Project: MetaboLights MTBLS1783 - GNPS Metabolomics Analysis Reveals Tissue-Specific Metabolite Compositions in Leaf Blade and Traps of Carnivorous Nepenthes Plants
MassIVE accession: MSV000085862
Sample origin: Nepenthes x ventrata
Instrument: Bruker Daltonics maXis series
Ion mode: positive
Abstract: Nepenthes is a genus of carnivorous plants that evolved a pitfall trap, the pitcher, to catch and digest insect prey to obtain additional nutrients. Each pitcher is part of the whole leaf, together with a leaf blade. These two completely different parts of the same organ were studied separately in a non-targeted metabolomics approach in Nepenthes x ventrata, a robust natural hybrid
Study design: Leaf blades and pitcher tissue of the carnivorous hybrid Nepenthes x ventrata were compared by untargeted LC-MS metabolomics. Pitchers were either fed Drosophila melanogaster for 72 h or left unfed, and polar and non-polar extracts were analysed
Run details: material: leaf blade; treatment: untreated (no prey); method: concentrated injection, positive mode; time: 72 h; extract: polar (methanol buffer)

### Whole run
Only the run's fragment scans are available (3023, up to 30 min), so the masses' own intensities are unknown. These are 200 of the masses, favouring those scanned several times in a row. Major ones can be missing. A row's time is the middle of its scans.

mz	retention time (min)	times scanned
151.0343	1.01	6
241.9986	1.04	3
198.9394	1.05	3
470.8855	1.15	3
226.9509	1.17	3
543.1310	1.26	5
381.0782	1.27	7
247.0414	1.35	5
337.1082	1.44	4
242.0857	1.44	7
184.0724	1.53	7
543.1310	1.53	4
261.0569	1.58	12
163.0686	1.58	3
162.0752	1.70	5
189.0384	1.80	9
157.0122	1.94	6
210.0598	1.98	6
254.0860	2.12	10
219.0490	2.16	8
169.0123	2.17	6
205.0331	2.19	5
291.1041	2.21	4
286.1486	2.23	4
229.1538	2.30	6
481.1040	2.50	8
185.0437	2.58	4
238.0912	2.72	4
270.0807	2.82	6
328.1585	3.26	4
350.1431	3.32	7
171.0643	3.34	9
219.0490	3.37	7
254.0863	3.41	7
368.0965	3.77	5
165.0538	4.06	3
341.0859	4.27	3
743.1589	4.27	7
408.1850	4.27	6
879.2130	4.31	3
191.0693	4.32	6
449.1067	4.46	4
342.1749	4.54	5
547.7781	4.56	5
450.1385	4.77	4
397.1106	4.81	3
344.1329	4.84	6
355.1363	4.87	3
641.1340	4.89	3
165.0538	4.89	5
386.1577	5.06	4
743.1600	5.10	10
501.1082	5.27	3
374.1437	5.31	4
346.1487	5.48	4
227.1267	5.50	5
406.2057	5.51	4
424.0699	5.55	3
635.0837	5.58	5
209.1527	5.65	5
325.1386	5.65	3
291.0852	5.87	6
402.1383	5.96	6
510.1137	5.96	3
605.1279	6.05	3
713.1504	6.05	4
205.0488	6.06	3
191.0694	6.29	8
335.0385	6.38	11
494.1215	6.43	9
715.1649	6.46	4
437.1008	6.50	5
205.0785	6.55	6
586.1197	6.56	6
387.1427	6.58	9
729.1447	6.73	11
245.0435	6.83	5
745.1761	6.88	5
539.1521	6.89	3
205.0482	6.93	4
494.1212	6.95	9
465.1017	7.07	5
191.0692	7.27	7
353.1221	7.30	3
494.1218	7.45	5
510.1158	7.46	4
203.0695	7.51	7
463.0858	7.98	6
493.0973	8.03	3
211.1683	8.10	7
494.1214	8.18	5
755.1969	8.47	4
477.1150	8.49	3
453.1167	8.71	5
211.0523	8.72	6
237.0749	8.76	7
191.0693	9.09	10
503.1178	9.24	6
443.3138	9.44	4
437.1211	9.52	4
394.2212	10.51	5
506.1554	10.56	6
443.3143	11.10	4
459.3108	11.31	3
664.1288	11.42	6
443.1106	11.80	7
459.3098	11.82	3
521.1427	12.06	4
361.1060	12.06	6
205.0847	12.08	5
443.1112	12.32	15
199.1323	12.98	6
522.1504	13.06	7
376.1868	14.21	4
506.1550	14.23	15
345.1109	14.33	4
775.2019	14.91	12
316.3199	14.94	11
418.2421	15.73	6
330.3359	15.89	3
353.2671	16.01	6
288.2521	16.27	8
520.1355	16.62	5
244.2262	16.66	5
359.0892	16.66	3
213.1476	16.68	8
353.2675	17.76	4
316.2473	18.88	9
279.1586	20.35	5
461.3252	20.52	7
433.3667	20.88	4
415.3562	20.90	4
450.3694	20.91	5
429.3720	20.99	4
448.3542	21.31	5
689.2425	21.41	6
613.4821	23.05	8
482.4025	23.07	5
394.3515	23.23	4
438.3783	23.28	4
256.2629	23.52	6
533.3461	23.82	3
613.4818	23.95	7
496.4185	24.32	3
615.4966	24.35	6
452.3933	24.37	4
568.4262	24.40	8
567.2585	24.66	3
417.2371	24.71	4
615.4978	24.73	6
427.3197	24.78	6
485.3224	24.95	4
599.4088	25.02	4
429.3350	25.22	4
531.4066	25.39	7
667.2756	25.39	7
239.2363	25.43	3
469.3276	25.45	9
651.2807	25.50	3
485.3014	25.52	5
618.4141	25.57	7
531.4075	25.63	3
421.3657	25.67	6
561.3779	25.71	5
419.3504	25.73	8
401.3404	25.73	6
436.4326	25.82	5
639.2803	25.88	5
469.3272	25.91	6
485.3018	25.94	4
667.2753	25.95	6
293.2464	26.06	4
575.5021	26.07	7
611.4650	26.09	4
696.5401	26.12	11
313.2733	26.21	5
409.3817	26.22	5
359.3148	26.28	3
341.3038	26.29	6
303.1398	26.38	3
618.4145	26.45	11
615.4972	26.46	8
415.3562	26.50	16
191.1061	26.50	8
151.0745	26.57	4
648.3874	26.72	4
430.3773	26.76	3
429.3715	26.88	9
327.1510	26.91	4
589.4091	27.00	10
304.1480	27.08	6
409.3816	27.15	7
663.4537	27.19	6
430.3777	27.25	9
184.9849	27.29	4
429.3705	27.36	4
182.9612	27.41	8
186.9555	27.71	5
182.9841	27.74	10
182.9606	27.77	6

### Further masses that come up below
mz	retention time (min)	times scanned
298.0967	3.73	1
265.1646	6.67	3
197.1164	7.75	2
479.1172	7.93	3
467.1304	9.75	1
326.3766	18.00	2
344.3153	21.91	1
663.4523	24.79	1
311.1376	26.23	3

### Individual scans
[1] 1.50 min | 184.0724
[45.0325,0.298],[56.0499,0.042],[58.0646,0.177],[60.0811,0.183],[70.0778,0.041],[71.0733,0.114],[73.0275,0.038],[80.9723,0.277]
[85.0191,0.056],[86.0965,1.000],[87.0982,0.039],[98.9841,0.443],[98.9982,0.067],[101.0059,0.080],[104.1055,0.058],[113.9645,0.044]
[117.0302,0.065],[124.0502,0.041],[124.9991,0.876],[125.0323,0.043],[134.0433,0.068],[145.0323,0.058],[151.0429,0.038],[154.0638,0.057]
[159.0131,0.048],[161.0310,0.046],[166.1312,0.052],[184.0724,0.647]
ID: Level 3: C5H15NO4P | [M]+ | Phosphocholine or isomer | C[N+](C)(C)CCOP(=O)(O)O. Compound class: Organonitrogen compounds.
Assigned peaks:
- 184.0724 = C5H15NO4P+ precursor
- 124.9991 = C2H6O4P+ (loss of C3H9N)
- 98.9841 = H4O4P+ (loss of C5H11N)
- 86.0965 = C5H12N+ (loss of H3PO4)
- 60.0811 = C3H10N+
- 58.0646 = C3H8N+
- 56.0499 = C3H6N+
- 45.0325 = C2H5O+

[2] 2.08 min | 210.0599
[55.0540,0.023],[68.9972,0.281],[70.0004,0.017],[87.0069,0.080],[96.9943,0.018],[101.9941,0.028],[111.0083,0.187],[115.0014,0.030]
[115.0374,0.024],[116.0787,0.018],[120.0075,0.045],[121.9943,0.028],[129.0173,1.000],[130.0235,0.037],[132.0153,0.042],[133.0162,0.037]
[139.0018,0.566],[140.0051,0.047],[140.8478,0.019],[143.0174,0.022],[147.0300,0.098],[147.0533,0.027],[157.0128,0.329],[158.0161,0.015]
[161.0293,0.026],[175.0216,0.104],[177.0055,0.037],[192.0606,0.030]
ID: Likely Citric acid, O=C(O)CC(O)(CC(=O)O)C(=O)O (C6H8O7, [M+NH4]+). Class: Carboxylic acids and derivatives.
Possible structures for C6H8O7 [M+NH4]+ (probability):
- Citric acid, O=C(O)CC(O)(CC(=O)O)C(=O)O (82%)
- other (18%)
Assigned peaks:
- 157.0128 = C6H5O5+ (loss of 2 H2O + NH3)
- 129.0173 = C5H5O4+
- 111.0083 = C5H3O3+
- 87.0069 = C3H3O3+
- 68.9972 = C3HO2+

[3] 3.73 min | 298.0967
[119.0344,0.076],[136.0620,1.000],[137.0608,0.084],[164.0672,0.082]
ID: Likely 5'-methylthioadenosine, CSCC1OC(n2cnc3c(N)ncnc32)C(O)C1O (C11H15N5O3S, [M+H]+).
Possible structures for C11H15N5O3S [M+H]+ (probability):
- 5'-methylthioadenosine, CSCC1OC(n2cnc3c(N)ncnc32)C(O)C1O (73%)
- other (27%)
Assigned peaks:
- 136.0620 = C5H6N5+ protonated adenine
- 119.0344 = C5H3N4+

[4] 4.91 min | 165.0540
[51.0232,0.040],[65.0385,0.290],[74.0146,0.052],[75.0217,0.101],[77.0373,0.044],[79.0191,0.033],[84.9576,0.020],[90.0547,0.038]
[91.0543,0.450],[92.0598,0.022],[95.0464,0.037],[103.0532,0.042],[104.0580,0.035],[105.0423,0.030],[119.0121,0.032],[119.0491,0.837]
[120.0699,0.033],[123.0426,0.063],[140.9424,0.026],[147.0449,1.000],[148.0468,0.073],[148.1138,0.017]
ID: Putatively p-coumaric acid (C9H8O3, [M+H]+): O=C(O)C=Cc1ccc(O)cc1 Regioisomers cannot be ruled out by MS2. Belongs to Phenylpropanoids and polyketides / Cinnamic acids and derivatives.
Assigned peaks:
- 119.0491 = C8H7O+ (loss of CH2O2)
- 91.0543 = C7H7+ benzyl/tropylium
- 65.0385 = C5H5+

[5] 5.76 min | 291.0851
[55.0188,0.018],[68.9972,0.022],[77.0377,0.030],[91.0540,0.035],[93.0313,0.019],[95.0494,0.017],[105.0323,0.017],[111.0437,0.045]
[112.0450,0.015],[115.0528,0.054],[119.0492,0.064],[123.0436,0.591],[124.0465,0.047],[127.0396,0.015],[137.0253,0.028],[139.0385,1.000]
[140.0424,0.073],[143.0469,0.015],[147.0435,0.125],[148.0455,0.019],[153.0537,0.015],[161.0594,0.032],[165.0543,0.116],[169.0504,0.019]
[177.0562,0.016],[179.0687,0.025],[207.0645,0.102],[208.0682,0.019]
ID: C15H14O6, seen as [M+H]+. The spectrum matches epicatechin, Oc1cc(O)c2c(c1)OC(c1ccc(O)c(O)c1)C(O)C2 (MSI level 2). Could also be 3`,4,4`,5,7-Pentahydroxyflavan (Oc1cc(O)c2c(c1)OC(c1ccc(O)c(O)c1)CC2O). Class: Flavonoids.
Assigned peaks:
- 207.0645 = C11H11O4+ (loss of C4H4O2)
- 165.0543 = C9H9O3+
- 161.0594 = C10H9O2+
- 153.0537 = C8H9O3+
- 147.0435 = C9H7O2+
- 139.0385 = C7H7O3+
- 127.0396 = C6H7O3+
- 123.0436 = C7H7O2+
- 119.0492 = C8H7O+
- 111.0437 = C6H7O2+
- 105.0323 = C7H5O+
- 95.0494 = C6H7O+
- 91.0540 = C7H7+
- 68.9972 = C3HO2+

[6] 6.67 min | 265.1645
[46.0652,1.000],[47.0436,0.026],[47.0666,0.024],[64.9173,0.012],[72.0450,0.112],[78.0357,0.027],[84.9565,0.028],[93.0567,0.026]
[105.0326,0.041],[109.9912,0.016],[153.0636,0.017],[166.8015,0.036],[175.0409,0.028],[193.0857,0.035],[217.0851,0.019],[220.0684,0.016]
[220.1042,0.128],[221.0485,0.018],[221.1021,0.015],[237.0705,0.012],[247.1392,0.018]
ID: Likely 3,3'-(4-Methylbenzene-1,3-diyl)bis(1,1-dimethylurea), Cc1ccc(NC(=O)N(C)C)cc1NC(=O)N(C)C (C13H20N4O2, [M+H]+). This scan alone may not settle the call.
Possible structures for C13H20N4O2 [M+H]+ (probability):
- 3,3'-(4-Methylbenzene-1,3-diyl)bis(1,1-dimethylurea), Cc1ccc(NC(=O)N(C)C)cc1NC(=O)N(C)C (78%)
- other (22%)
Assigned peaks:
- 105.0326 = C7H5O+
- 72.0450 = C3H6NO+
- 46.0652 = C2H8N+

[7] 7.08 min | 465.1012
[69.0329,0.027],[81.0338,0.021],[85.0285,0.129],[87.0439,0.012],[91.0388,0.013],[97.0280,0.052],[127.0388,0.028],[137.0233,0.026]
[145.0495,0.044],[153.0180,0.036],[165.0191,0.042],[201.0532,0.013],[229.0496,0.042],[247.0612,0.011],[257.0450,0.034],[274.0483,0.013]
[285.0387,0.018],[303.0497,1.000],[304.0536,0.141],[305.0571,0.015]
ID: Level 2: Hyperoside | C21H20O12 | [M+H]+ | c1(O)cc(O)cc2oc(-c3ccc(O)c(O)c3)c(OC3OC(CO)C(O)C(O)C3O)c(=O)c12 Could also be Isoquercitroside (O=c1c(OC2OC(C(O)CO)C(O)C2O)c(-c2ccc(O)c(O)c2)oc2cc(O)cc(O)c12). Class: Phenylpropanoids and polyketides / Flavonoids.
Assigned peaks:
- 303.0497 = C15H11O7+
- 257.0450 = C14H9O5+
- 229.0496 = C13H9O4+
- 153.0180 = C7H5O4+
- 127.0388 = C6H7O3+
- 97.0280 = C5H5O2+
- 85.0285 = C4H5O2+
- 81.0338 = C5H5O+

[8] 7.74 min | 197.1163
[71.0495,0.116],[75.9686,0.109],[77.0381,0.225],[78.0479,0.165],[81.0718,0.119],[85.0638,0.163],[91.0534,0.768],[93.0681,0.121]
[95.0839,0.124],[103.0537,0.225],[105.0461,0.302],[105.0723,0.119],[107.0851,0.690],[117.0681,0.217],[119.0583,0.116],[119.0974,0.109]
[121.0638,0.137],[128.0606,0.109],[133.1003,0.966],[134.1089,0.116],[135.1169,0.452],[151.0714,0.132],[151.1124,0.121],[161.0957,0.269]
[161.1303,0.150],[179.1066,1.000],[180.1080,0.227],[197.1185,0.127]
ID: Level 3: C11H16O3 | [M+H]+ | Loliolide or isomer | CC1(C)CC(O)CC2(C)OC(=O)C=C12. Belongs to Benzofurans.
Assigned peaks:
- 197.1185 = C11H17O3+ precursor
- 179.1066 = C11H15O2+ (loss of H2O)
- 161.0957 = C11H13O+ (loss of 2 H2O)
- 151.1124 = C10H15O+ (loss of CH2O2)
- 135.1169 = C10H15+ (loss of CH2O3)
- 134.1089 = C10H14+•
- 133.1003 = C10H13+ (loss of CH2O2 + H2O)
- 121.0638 = C8H9O+ (loss of C3H8O2)
- 107.0851 = C8H11+ (loss of C3H6O3)
- 103.0537 = C8H7+
- 91.0534 = C7H7+
- 85.0638 = C5H9O+
- 77.0381 = C6H5+

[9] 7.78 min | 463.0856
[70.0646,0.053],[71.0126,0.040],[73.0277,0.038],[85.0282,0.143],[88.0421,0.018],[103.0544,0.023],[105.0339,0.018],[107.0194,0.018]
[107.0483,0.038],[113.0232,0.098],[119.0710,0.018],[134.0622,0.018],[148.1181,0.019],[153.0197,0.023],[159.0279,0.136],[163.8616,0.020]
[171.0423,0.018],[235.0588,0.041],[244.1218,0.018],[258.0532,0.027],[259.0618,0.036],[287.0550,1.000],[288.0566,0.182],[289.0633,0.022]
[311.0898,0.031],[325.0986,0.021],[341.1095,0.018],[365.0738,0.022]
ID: Level 3: C21H18O12 | [M+H]+ | Kaempferol 3-glucuronide or isomer | O=C(O)C1OC(Oc2c(-c3ccc(O)cc3)oc3cc(O)cc(O)c3c2=O)C(O)C(O)C1O. Belongs to Flavonoids.
Assigned peaks:
- 287.0550 = C15H11O6+
- 159.0279 = C6H7O5+
- 113.0232 = C5H5O3+
- 85.0282 = C4H5O2+

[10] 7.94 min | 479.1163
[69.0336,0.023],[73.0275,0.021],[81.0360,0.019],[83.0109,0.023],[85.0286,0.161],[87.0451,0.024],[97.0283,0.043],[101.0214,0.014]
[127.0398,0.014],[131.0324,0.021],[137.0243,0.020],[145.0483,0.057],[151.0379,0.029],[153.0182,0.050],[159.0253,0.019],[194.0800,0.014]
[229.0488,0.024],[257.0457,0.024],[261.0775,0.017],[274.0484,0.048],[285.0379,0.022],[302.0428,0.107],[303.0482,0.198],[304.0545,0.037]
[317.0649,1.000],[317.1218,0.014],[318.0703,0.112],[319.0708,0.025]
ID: [M+H]+ of C22H22O12. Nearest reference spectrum Isorhamnetin-3-O-glucoside, COc1cc(-c2oc3cc(O)cc(O)c3c(=O)c2OC2OC(CO)C(O)C(O)C2O)ccc1O; the fit is partial, so an isomer is as likely. Compound class: Phenylpropanoids and polyketides / Flavonoids.
Assigned peaks:
- 317.0649 = C16H13O7+
- 303.0482 = C15H11O7+
- 302.0428 = C15H10O7+•
- 285.0379 = C15H9O6+
- 229.0488 = C13H9O4+
- 153.0182 = C7H5O4+
- 151.0379 = C8H7O3+
- 145.0483 = C6H9O4+
- 97.0283 = C5H5O2+
- 85.0286 = C4H5O2+
- 73.0275 = C3H5O2+
- 69.0336 = C4H5O+

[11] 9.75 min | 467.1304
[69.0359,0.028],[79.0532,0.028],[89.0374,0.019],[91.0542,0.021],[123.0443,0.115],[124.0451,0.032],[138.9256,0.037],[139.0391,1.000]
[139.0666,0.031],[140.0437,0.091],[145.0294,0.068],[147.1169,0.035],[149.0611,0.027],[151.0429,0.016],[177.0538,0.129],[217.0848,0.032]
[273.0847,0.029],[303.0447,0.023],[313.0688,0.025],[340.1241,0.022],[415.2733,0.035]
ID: Likely COc1cc(C=CC(=O)OC2Cc3c(O)cc(O)cc3OC2c2ccc(O)c(O)c2)ccc1O (C25H22O9, [M+H]+).
Possible structures for C25H22O9 [M+H]+ (probability):
- COc1cc(C=CC(=O)OC2Cc3c(O)cc(O)cc3OC2c2ccc(O)c(O)c2)ccc1O (73%)
- other (27%)
Assigned peaks:
- 177.0538 = C10H9O3+ feruloyl acylium
- 139.0391 = C7H7O3+
- 123.0443 = C7H7O2+ (*c1ccc(O)c(OC)c1)

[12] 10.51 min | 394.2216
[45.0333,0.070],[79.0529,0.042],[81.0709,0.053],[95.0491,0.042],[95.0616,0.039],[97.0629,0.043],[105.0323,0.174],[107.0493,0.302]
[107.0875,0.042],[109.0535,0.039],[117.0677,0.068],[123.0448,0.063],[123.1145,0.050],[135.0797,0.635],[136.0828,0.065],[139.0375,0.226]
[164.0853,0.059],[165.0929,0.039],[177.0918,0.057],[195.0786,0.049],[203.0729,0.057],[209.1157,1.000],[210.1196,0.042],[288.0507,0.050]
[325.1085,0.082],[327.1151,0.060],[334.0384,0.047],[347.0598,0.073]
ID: Likely Bisphenol A bis(2,3-dihydroxypropyl) ether, CC(C)(c1ccc(OCC(O)CO)cc1)c1ccc(OCC(O)CO)cc1 (C21H28O6, [M+NH4]+). Class: Benzene and substituted derivatives.
Possible structures for C21H28O6 [M+NH4]+ (probability):
- Bisphenol A bis(2,3-dihydroxypropyl) ether, CC(C)(c1ccc(OCC(O)CO)cc1)c1ccc(OCC(O)CO)cc1 (83%)
- other (17%)
Assigned peaks:
- 209.1157 = C12H17O3+ (*C(C)(C)c1ccc(OCC(O)CO)cc1)
- 135.0797 = C9H11O+
- 107.0493 = C7H7O+
- 105.0323 = C7H5O+
- 95.0491 = C6H7O+
- 45.0333 = C2H5O+

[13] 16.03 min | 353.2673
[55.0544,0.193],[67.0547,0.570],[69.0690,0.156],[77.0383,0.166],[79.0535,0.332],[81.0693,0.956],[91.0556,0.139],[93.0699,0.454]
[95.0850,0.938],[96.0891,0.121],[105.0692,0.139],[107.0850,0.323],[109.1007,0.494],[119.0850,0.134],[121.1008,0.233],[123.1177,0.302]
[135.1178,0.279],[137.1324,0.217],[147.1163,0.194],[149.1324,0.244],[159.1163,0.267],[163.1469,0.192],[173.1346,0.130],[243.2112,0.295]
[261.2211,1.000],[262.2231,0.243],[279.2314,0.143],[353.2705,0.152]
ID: [M+H]+ of MG 18:3, C21H36O4.
Assigned peaks:
- 353.2705 = C21H37O4+ precursor
- 279.2314 = C18H31O2+ (loss of C3H6O2)
- 261.2211 = C18H29O+ (loss of C3H8O3)
- 243.2112 = C18H27+
- 163.1469 = C12H19+
- 159.1163 = C12H15+
- 149.1324 = C11H17+
- 147.1163 = C11H15+
- 137.1324 = C10H17+
- 121.1008 = C9H13+
- 119.0850 = C9H11+
- 109.1007 = C8H13+
- 107.0850 = C8H11+
- 105.0692 = C8H9+
- 95.0850 = C7H11+
- 93.0699 = C7H9+
- 81.0693 = C6H9+
- 79.0535 = C6H7+
- 77.0383 = C6H5+
- 69.0690 = C5H9+
- 67.0547 = C5H7+
- 55.0544 = C4H7+

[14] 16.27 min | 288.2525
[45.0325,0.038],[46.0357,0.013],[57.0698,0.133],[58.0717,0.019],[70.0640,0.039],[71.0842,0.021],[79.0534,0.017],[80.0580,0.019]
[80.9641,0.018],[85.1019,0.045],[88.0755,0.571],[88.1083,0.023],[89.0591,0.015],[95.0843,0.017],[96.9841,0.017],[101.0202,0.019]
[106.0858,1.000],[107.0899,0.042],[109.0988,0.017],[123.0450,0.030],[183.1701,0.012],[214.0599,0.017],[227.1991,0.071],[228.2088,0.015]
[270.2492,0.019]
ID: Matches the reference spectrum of Lauryl diethanolamide. Formula C16H33NO3, ion [M+H]+, structure CCCCCCCCCCCC(=O)N(CCO)CCO. Chain, branch and double-bond positions are not determined. Class: Lipids and lipid-like molecules > Fatty Acyls.
Assigned peaks:
- 227.1991 = C14H27O2+ (loss of C2H7NO)
- 106.0858 = C4H12NO2+
- 88.0755 = C4H10NO+
- 85.1019 = C6H13+
- 70.0640 = C4H8N+
- 57.0698 = C4H9+

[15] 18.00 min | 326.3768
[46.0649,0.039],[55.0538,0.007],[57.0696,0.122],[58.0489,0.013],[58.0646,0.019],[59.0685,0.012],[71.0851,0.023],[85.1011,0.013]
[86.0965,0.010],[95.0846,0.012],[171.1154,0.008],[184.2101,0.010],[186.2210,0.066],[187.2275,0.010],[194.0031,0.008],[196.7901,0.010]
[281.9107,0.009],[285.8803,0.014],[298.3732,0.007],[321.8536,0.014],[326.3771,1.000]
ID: [M]+ of C22H48N: Didecyl-dimethylammonium, CCCCCCCCCC[N+](C)(C)CCCCCCCCCC, or an isomer much like it. Class: Organonitrogen compounds.
Assigned peaks:
- 326.3771 = C22H48N+ precursor
- 186.2210 = C12H28N+
- 86.0965 = C5H12N+
- 85.1011 = C6H13+
- 71.0851 = C5H11+
- 58.0646 = C3H8N+
- 57.0696 = C4H9+
- 55.0538 = C4H7+
- 46.0649 = C2H8N+

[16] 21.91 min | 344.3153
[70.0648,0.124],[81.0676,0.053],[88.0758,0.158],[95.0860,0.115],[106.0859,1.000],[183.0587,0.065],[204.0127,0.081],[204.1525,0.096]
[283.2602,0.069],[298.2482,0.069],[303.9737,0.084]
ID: Likely N,N-bis(2-hydroxyethyl)hexadecanamide, CCCCCCCCCCCCCCCC(=O)N(CCO)CCO or a close isomer (C20H41NO3, [M+H]+). Class: Fatty Acyls.
Assigned peaks:
- 106.0859 = C4H12NO2+
- 95.0860 = C7H11+
- 88.0758 = C4H10NO+
- 70.0648 = C4H8N+

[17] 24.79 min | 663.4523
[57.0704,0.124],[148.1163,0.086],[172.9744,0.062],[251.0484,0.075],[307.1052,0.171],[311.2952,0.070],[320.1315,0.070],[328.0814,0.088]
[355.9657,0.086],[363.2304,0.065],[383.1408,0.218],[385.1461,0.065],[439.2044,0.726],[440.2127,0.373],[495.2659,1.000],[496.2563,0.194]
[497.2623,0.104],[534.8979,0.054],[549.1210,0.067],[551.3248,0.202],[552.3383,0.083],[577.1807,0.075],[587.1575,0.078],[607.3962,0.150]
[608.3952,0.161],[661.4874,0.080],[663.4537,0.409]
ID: Tentatively Tris(2,4-di-tert-butylphenyl)phosphate, CC(C)(C)c1ccc(OP(=O)(Oc2ccc(C(C)(C)C)cc2C(C)(C)C)Oc2ccc(C(C)(C)C)cc2C(C)(C)C)c(C(C)(C)C)c1 or a related isomer (C42H63O4P, [M+H]+). Class: Organic phosphoric acids and derivatives.
Possible structures for C42H63O4P [M+H]+ (probability):
- Tris(2,4-di-tert-butylphenyl)phosphate, CC(C)(C)c1ccc(OP(=O)(Oc2ccc(C(C)(C)C)cc2C(C)(C)C)Oc2ccc(C(C)(C)C)cc2C(C)(C)C)c(C(C)(C)C)c1 (31%)
- tris(2,6-ditert-butylphenyl) phosphate, CC(C)(C)c1cccc(C(C)(C)C)c1OP(=O)(Oc1c(C(C)(C)C)cccc1C(C)(C)C)Oc1c(C(C)(C)C)cccc1C(C)(C)C (9%)
- tris(2,5-ditert-butylphenyl) phosphate, CC(C)(C)c1ccc(C(C)(C)C)c(OP(=O)(Oc2cc(C(C)(C)C)ccc2C(C)(C)C)Oc2cc(C(C)(C)C)ccc2C(C)(C)C)c1 (5%)
- tris(2,3-ditert-butylphenyl) phosphate, CC(C)(C)c1cccc(OP(=O)(Oc2cccc(C(C)(C)C)c2C(C)(C)C)Oc2cccc(C(C)(C)C)c2C(C)(C)C)c1C(C)(C)C (4%)
- other (51%)
Assigned peaks:
- 663.4537 = C42H64O4P+ precursor
- 608.3952 = C38H57O4P+•
- 551.3248 = C34H48O4P+
- 495.2659 = C30H40O4P+
- 439.2044 = C26H32O4P+
- 383.1408 = C22H24O4P+
- 57.0704 = C4H9+

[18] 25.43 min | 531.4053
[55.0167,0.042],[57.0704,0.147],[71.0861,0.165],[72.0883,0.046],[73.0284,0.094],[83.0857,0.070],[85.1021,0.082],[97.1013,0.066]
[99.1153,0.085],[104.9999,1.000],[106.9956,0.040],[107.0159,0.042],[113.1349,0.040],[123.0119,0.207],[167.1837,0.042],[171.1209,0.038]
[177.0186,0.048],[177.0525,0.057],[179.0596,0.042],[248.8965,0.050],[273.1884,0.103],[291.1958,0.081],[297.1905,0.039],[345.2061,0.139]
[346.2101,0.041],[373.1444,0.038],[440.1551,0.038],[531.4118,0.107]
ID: C30H58O5S, [M+H]+: CCCCCCCCCCCCOC(=O)CCSCCC(=O)OCCCCCCC(O)CCCCC or an isomer (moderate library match). Chain, branch and double-bond positions are not determined. Belongs to Carboxylic acids and derivatives.
Assigned peaks:
- 531.4118 = C30H59O5S+ precursor
- 291.1958 = C18H27O3+
- 273.1884 = C15H29O2S+
- 104.9999 = C3H5O2S+
- 97.1013 = C7H13+
- 83.0857 = C6H11+
- 73.0284 = C3H5O2+
- 71.0861 = C5H11+

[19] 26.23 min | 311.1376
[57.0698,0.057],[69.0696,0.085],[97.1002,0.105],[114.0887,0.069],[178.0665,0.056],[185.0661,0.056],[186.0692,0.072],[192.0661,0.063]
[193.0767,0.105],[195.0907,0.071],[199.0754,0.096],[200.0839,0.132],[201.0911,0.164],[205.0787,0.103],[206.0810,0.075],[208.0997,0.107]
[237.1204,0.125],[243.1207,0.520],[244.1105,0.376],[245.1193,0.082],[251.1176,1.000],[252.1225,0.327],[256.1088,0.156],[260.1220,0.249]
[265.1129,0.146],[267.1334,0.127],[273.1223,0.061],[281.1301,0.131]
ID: Tentatively Orantinib, Cc1[nH]c(C=C2C(O)=Nc3ccccc32)c(C)c1CCC(=O)O or a related isomer (C18H18N2O3, [M+H]+).

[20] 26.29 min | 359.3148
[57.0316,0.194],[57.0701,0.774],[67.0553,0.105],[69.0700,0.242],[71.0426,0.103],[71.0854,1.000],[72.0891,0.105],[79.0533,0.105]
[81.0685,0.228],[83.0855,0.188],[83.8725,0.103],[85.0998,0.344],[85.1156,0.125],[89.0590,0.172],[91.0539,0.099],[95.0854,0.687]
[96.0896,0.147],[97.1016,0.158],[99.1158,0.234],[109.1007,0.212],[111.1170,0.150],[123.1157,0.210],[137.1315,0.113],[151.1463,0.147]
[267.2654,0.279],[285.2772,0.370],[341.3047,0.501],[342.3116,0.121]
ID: Level 3: C21H42O4 | [M+H]+ | MG 18:0 or isomer. The spectrum gives chain length, not branching or attachment site. Class: monoacylglycerol.
Assigned peaks:
- 341.3047 = C21H41O3+ (loss of H2O)
- 285.2772 = C18H37O2+ (loss of C3H6O2)
- 137.1315 = C10H17+
- 123.1157 = C9H15+
- 111.1170 = C8H15+
- 109.1007 = C8H13+
- 99.1158 = C7H15+
- 97.1016 = C7H13+
- 95.0854 = C7H11+
- 83.0855 = C6H11+
- 71.0854 = C5H11+
- 69.0700 = C5H9+
- 57.0701 = C4H9+

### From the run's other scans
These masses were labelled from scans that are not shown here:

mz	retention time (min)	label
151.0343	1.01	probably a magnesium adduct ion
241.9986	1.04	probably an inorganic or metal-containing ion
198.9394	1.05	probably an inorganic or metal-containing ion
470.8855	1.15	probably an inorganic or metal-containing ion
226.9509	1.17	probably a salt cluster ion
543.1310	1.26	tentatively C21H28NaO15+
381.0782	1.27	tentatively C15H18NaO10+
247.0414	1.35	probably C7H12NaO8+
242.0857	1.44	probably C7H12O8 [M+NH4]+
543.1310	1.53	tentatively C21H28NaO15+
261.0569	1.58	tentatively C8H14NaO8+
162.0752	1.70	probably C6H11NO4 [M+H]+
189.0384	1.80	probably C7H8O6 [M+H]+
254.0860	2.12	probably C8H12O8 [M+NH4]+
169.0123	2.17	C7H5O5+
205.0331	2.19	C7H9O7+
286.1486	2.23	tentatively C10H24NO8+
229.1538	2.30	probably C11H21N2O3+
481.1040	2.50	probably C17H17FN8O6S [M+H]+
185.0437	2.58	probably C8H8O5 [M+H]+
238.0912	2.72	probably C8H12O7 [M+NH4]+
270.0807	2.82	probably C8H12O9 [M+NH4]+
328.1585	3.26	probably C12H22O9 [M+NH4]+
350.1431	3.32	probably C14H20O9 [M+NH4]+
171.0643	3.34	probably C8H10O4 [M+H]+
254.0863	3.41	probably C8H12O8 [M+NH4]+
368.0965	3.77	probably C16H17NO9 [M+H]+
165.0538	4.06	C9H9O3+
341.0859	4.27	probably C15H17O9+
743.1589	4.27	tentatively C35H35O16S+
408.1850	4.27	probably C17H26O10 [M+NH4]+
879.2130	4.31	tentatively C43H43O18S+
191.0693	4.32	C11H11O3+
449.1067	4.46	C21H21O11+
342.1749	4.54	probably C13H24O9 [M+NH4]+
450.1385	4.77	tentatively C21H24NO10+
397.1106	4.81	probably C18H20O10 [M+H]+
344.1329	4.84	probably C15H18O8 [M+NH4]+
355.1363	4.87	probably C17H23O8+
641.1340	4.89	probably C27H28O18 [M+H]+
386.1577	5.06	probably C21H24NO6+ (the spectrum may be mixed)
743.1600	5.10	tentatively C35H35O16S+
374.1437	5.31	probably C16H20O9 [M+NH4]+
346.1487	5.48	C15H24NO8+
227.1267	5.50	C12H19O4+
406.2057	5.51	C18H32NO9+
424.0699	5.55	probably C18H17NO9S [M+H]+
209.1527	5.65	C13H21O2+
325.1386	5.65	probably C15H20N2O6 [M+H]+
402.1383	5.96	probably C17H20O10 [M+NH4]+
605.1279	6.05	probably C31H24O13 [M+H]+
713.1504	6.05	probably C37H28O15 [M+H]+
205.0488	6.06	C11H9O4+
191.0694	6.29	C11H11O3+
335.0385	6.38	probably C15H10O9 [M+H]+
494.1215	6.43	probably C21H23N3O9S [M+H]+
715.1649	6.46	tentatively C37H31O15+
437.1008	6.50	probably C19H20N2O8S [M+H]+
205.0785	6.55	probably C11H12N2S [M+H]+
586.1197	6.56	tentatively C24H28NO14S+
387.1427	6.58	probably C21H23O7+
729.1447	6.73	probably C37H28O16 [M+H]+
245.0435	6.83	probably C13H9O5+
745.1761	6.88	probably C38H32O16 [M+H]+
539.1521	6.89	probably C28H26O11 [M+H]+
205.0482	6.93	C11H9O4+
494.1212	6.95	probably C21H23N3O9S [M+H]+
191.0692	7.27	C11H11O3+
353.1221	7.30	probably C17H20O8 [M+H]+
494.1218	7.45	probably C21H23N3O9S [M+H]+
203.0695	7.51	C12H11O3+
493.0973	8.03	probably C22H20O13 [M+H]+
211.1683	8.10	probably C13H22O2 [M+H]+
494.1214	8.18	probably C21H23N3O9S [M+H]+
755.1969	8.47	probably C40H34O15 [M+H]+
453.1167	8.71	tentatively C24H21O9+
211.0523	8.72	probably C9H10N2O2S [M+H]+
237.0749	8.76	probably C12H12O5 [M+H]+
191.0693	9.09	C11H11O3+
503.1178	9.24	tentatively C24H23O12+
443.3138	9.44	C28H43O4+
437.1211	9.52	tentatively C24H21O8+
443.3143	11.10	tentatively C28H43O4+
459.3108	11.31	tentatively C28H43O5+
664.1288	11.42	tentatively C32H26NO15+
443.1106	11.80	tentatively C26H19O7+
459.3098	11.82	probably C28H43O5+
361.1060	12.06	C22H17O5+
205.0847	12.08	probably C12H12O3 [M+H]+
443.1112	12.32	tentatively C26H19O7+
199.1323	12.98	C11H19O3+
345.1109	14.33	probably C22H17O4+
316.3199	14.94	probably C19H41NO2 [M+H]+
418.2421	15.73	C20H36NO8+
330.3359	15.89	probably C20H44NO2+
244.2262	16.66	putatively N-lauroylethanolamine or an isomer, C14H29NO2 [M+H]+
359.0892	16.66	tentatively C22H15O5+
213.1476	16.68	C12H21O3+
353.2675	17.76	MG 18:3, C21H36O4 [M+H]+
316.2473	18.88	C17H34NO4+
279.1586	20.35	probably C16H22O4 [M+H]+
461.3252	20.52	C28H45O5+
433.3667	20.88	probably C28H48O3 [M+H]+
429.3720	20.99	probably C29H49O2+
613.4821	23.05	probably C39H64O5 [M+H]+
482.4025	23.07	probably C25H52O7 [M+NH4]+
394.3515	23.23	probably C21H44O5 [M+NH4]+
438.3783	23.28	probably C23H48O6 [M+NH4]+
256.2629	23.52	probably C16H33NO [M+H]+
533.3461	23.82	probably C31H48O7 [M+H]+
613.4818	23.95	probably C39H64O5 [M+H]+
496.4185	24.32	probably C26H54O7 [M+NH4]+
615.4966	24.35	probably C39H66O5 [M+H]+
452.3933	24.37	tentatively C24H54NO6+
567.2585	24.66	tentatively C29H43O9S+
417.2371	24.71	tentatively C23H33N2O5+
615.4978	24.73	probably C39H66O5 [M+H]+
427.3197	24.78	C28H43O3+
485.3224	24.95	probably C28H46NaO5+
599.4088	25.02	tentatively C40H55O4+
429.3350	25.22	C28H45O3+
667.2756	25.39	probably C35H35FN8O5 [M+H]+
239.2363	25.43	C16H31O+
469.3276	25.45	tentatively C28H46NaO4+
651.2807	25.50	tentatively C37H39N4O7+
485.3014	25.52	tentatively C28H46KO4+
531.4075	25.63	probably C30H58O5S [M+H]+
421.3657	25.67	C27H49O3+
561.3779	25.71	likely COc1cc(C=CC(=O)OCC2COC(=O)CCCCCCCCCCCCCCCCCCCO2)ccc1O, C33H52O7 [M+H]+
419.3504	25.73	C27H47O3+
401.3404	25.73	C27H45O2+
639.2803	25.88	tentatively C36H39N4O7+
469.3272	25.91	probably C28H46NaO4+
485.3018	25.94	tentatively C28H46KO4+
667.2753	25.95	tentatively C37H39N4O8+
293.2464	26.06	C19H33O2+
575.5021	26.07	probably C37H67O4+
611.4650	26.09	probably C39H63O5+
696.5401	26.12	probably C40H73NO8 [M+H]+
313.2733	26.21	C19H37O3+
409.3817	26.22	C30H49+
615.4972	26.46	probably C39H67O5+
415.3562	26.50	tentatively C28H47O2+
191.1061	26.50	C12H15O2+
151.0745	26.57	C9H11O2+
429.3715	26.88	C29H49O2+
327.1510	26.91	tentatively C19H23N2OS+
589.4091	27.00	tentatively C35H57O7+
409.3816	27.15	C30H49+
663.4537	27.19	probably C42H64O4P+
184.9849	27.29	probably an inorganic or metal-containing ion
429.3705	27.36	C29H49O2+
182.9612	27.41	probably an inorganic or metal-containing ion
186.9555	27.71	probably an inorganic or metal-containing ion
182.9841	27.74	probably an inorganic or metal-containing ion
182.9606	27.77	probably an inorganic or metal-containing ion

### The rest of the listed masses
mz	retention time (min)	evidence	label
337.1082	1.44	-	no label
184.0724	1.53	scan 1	tentatively Phosphocholine or an isomer, C5H15NO4P [M]+
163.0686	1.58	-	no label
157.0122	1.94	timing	probably [M+H-2H2O]+ of the molecule that gives 210.0598 (likely Citric acid)
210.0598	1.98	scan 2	likely Citric acid, C6H8O7 [M+NH4]+
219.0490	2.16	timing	probably [M+H-H2O]+ of the molecule that gives 254.0860 (C8H12O8)
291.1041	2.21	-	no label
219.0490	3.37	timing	probably [M+H-H2O]+ of the molecule that gives 254.0863 (C8H12O8)
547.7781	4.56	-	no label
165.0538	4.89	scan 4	putatively p-coumaric acid, C9H8O3 [M+H]+
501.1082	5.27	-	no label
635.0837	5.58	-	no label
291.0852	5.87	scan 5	putatively epicatechin or an isomer, C15H14O6 [M+H]+
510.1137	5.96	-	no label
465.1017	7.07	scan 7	putatively Hyperoside or an isomer, C21H20O12 [M+H]+
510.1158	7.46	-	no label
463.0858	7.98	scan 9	tentatively Kaempferol 3-glucuronide or an isomer, C21H18O12 [M+H]+
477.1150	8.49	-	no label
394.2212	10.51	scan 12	likely Bisphenol A bis(2,3-dihydroxypropyl) ether, C21H28O6 [M+NH4]+, usually a lab contaminant
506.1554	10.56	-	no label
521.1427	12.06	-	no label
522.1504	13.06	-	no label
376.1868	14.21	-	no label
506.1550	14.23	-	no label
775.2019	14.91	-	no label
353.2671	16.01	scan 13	MG 18:3, C21H36O4 [M+H]+
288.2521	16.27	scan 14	putatively Lauryl diethanolamide or an isomer, C16H33NO3 [M+H]+, usually a lab contaminant
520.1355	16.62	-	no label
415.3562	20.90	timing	probably [M+H-H2O]+ of the molecule that gives 433.3667 (C28H48O3)
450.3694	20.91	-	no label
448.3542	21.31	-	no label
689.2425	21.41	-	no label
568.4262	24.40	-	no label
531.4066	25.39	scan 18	tentatively CCCCCCCCCCCCOC(=O)CCSCCC(=O)OCCCCCCC(O)CCCCC or an isomer, C30H58O5S [M+H]+, usually a lab contaminant
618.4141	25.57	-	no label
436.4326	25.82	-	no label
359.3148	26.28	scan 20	tentatively MG 18:0 or an isomer, C21H42O4 [M+H]+
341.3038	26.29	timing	probably [M+H-H2O]+ of the molecule that gives 359.3148 (tentatively MG 18:0 or an isomer)
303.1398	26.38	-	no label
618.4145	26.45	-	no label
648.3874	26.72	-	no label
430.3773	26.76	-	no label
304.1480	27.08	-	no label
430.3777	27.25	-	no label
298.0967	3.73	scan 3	likely 5'-methylthioadenosine, C11H15N5O3S [M+H]+
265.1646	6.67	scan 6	likely 3,3'-(4-Methylbenzene-1,3-diyl)bis(1,1-dimethylurea), C13H20N4O2 [M+H]+
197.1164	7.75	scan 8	tentatively Loliolide or an isomer, C11H16O3 [M+H]+
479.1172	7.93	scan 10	tentatively Isorhamnetin-3-O-glucoside or an isomer, C22H22O12 [M+H]+
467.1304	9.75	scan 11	likely COc1cc(C=CC(=O)OC2Cc3c(O)cc(O)cc3OC2c2ccc(O)c(O)c2)ccc1O, C25H22O9 [M+H]+
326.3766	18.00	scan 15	Didecyl-dimethylammonium or an isomer, C22H48N [M]+, usually a lab contaminant
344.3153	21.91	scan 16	likely N,N-bis(2-hydroxyethyl)hexadecanamide or an isomer, C20H41NO3 [M+H]+, usually a lab contaminant
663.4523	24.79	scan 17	tentatively Tris(2,4-di-tert-butylphenyl)phosphate or an isomer, C42H63O4P [M+H]+, usually a lab contaminant
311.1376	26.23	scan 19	tentatively Orantinib or an isomer, C18H18N2O3 [M+H]+

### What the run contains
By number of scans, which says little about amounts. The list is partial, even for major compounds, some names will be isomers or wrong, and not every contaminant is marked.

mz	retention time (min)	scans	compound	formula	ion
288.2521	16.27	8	putatively Lauryl diethanolamide or an isomer, usually a lab contaminant	C16H33NO3	[M+H]+
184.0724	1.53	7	tentatively Phosphocholine or an isomer	C5H15NO4P	[M]+
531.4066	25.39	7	tentatively CCCCCCCCCCCCOC(=O)CCSCCC(=O)OCCCCCCC(O)CCCCC or an isomer, usually a lab contaminant	C30H58O5S	[M+H]+
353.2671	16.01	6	MG 18:3	C21H36O4	[M+H]+
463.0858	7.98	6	tentatively Kaempferol 3-glucuronide or an isomer	C21H18O12	[M+H]+
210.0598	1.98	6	likely Citric acid	C6H8O7	[M+NH4]+
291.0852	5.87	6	putatively epicatechin or an isomer	C15H14O6	[M+H]+
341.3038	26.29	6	tentatively MG 18:0 or an isomer	C21H42O4	probably [M+H-H2O]+
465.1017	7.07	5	putatively Hyperoside or an isomer	C21H20O12	[M+H]+
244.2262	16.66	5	putatively N-lauroylethanolamine or an isomer	C14H29NO2	[M+H]+
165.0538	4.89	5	putatively p-coumaric acid	C9H8O3	[M+H]+
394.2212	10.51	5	likely Bisphenol A bis(2,3-dihydroxypropyl) ether, usually a lab contaminant	C21H28O6	[M+NH4]+
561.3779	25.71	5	likely COc1cc(C=CC(=O)OCC2COC(=O)CCCCCCCCCCCCCCCCCCCO2)ccc1O	C33H52O7	[M+H]+
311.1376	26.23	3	tentatively Orantinib or an isomer	C18H18N2O3	[M+H]+
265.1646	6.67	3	likely 3,3'-(4-Methylbenzene-1,3-diyl)bis(1,1-dimethylurea)	C13H20N4O2	[M+H]+
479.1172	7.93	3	tentatively Isorhamnetin-3-O-glucoside or an isomer	C22H22O12	[M+H]+
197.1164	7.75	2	tentatively Loliolide or an isomer	C11H16O3	[M+H]+
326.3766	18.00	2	Didecyl-dimethylammonium or an isomer, usually a lab contaminant	C22H48N	[M]+
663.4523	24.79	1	tentatively Tris(2,4-di-tert-butylphenyl)phosphate or an isomer, usually a lab contaminant	C42H63O4P	[M+H]+
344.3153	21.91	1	likely N,N-bis(2-hydroxyethyl)hexadecanamide or an isomer, usually a lab contaminant	C20H41NO3	[M+H]+
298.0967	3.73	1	likely 5'-methylthioadenosine	C11H15N5O3S	[M+H]+
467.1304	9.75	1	likely COc1cc(C=CC(=O)OC2Cc3c(O)cc(O)cc3OC2c2ccc(O)c(O)c2)ccc1O	C25H22O9	[M+H]+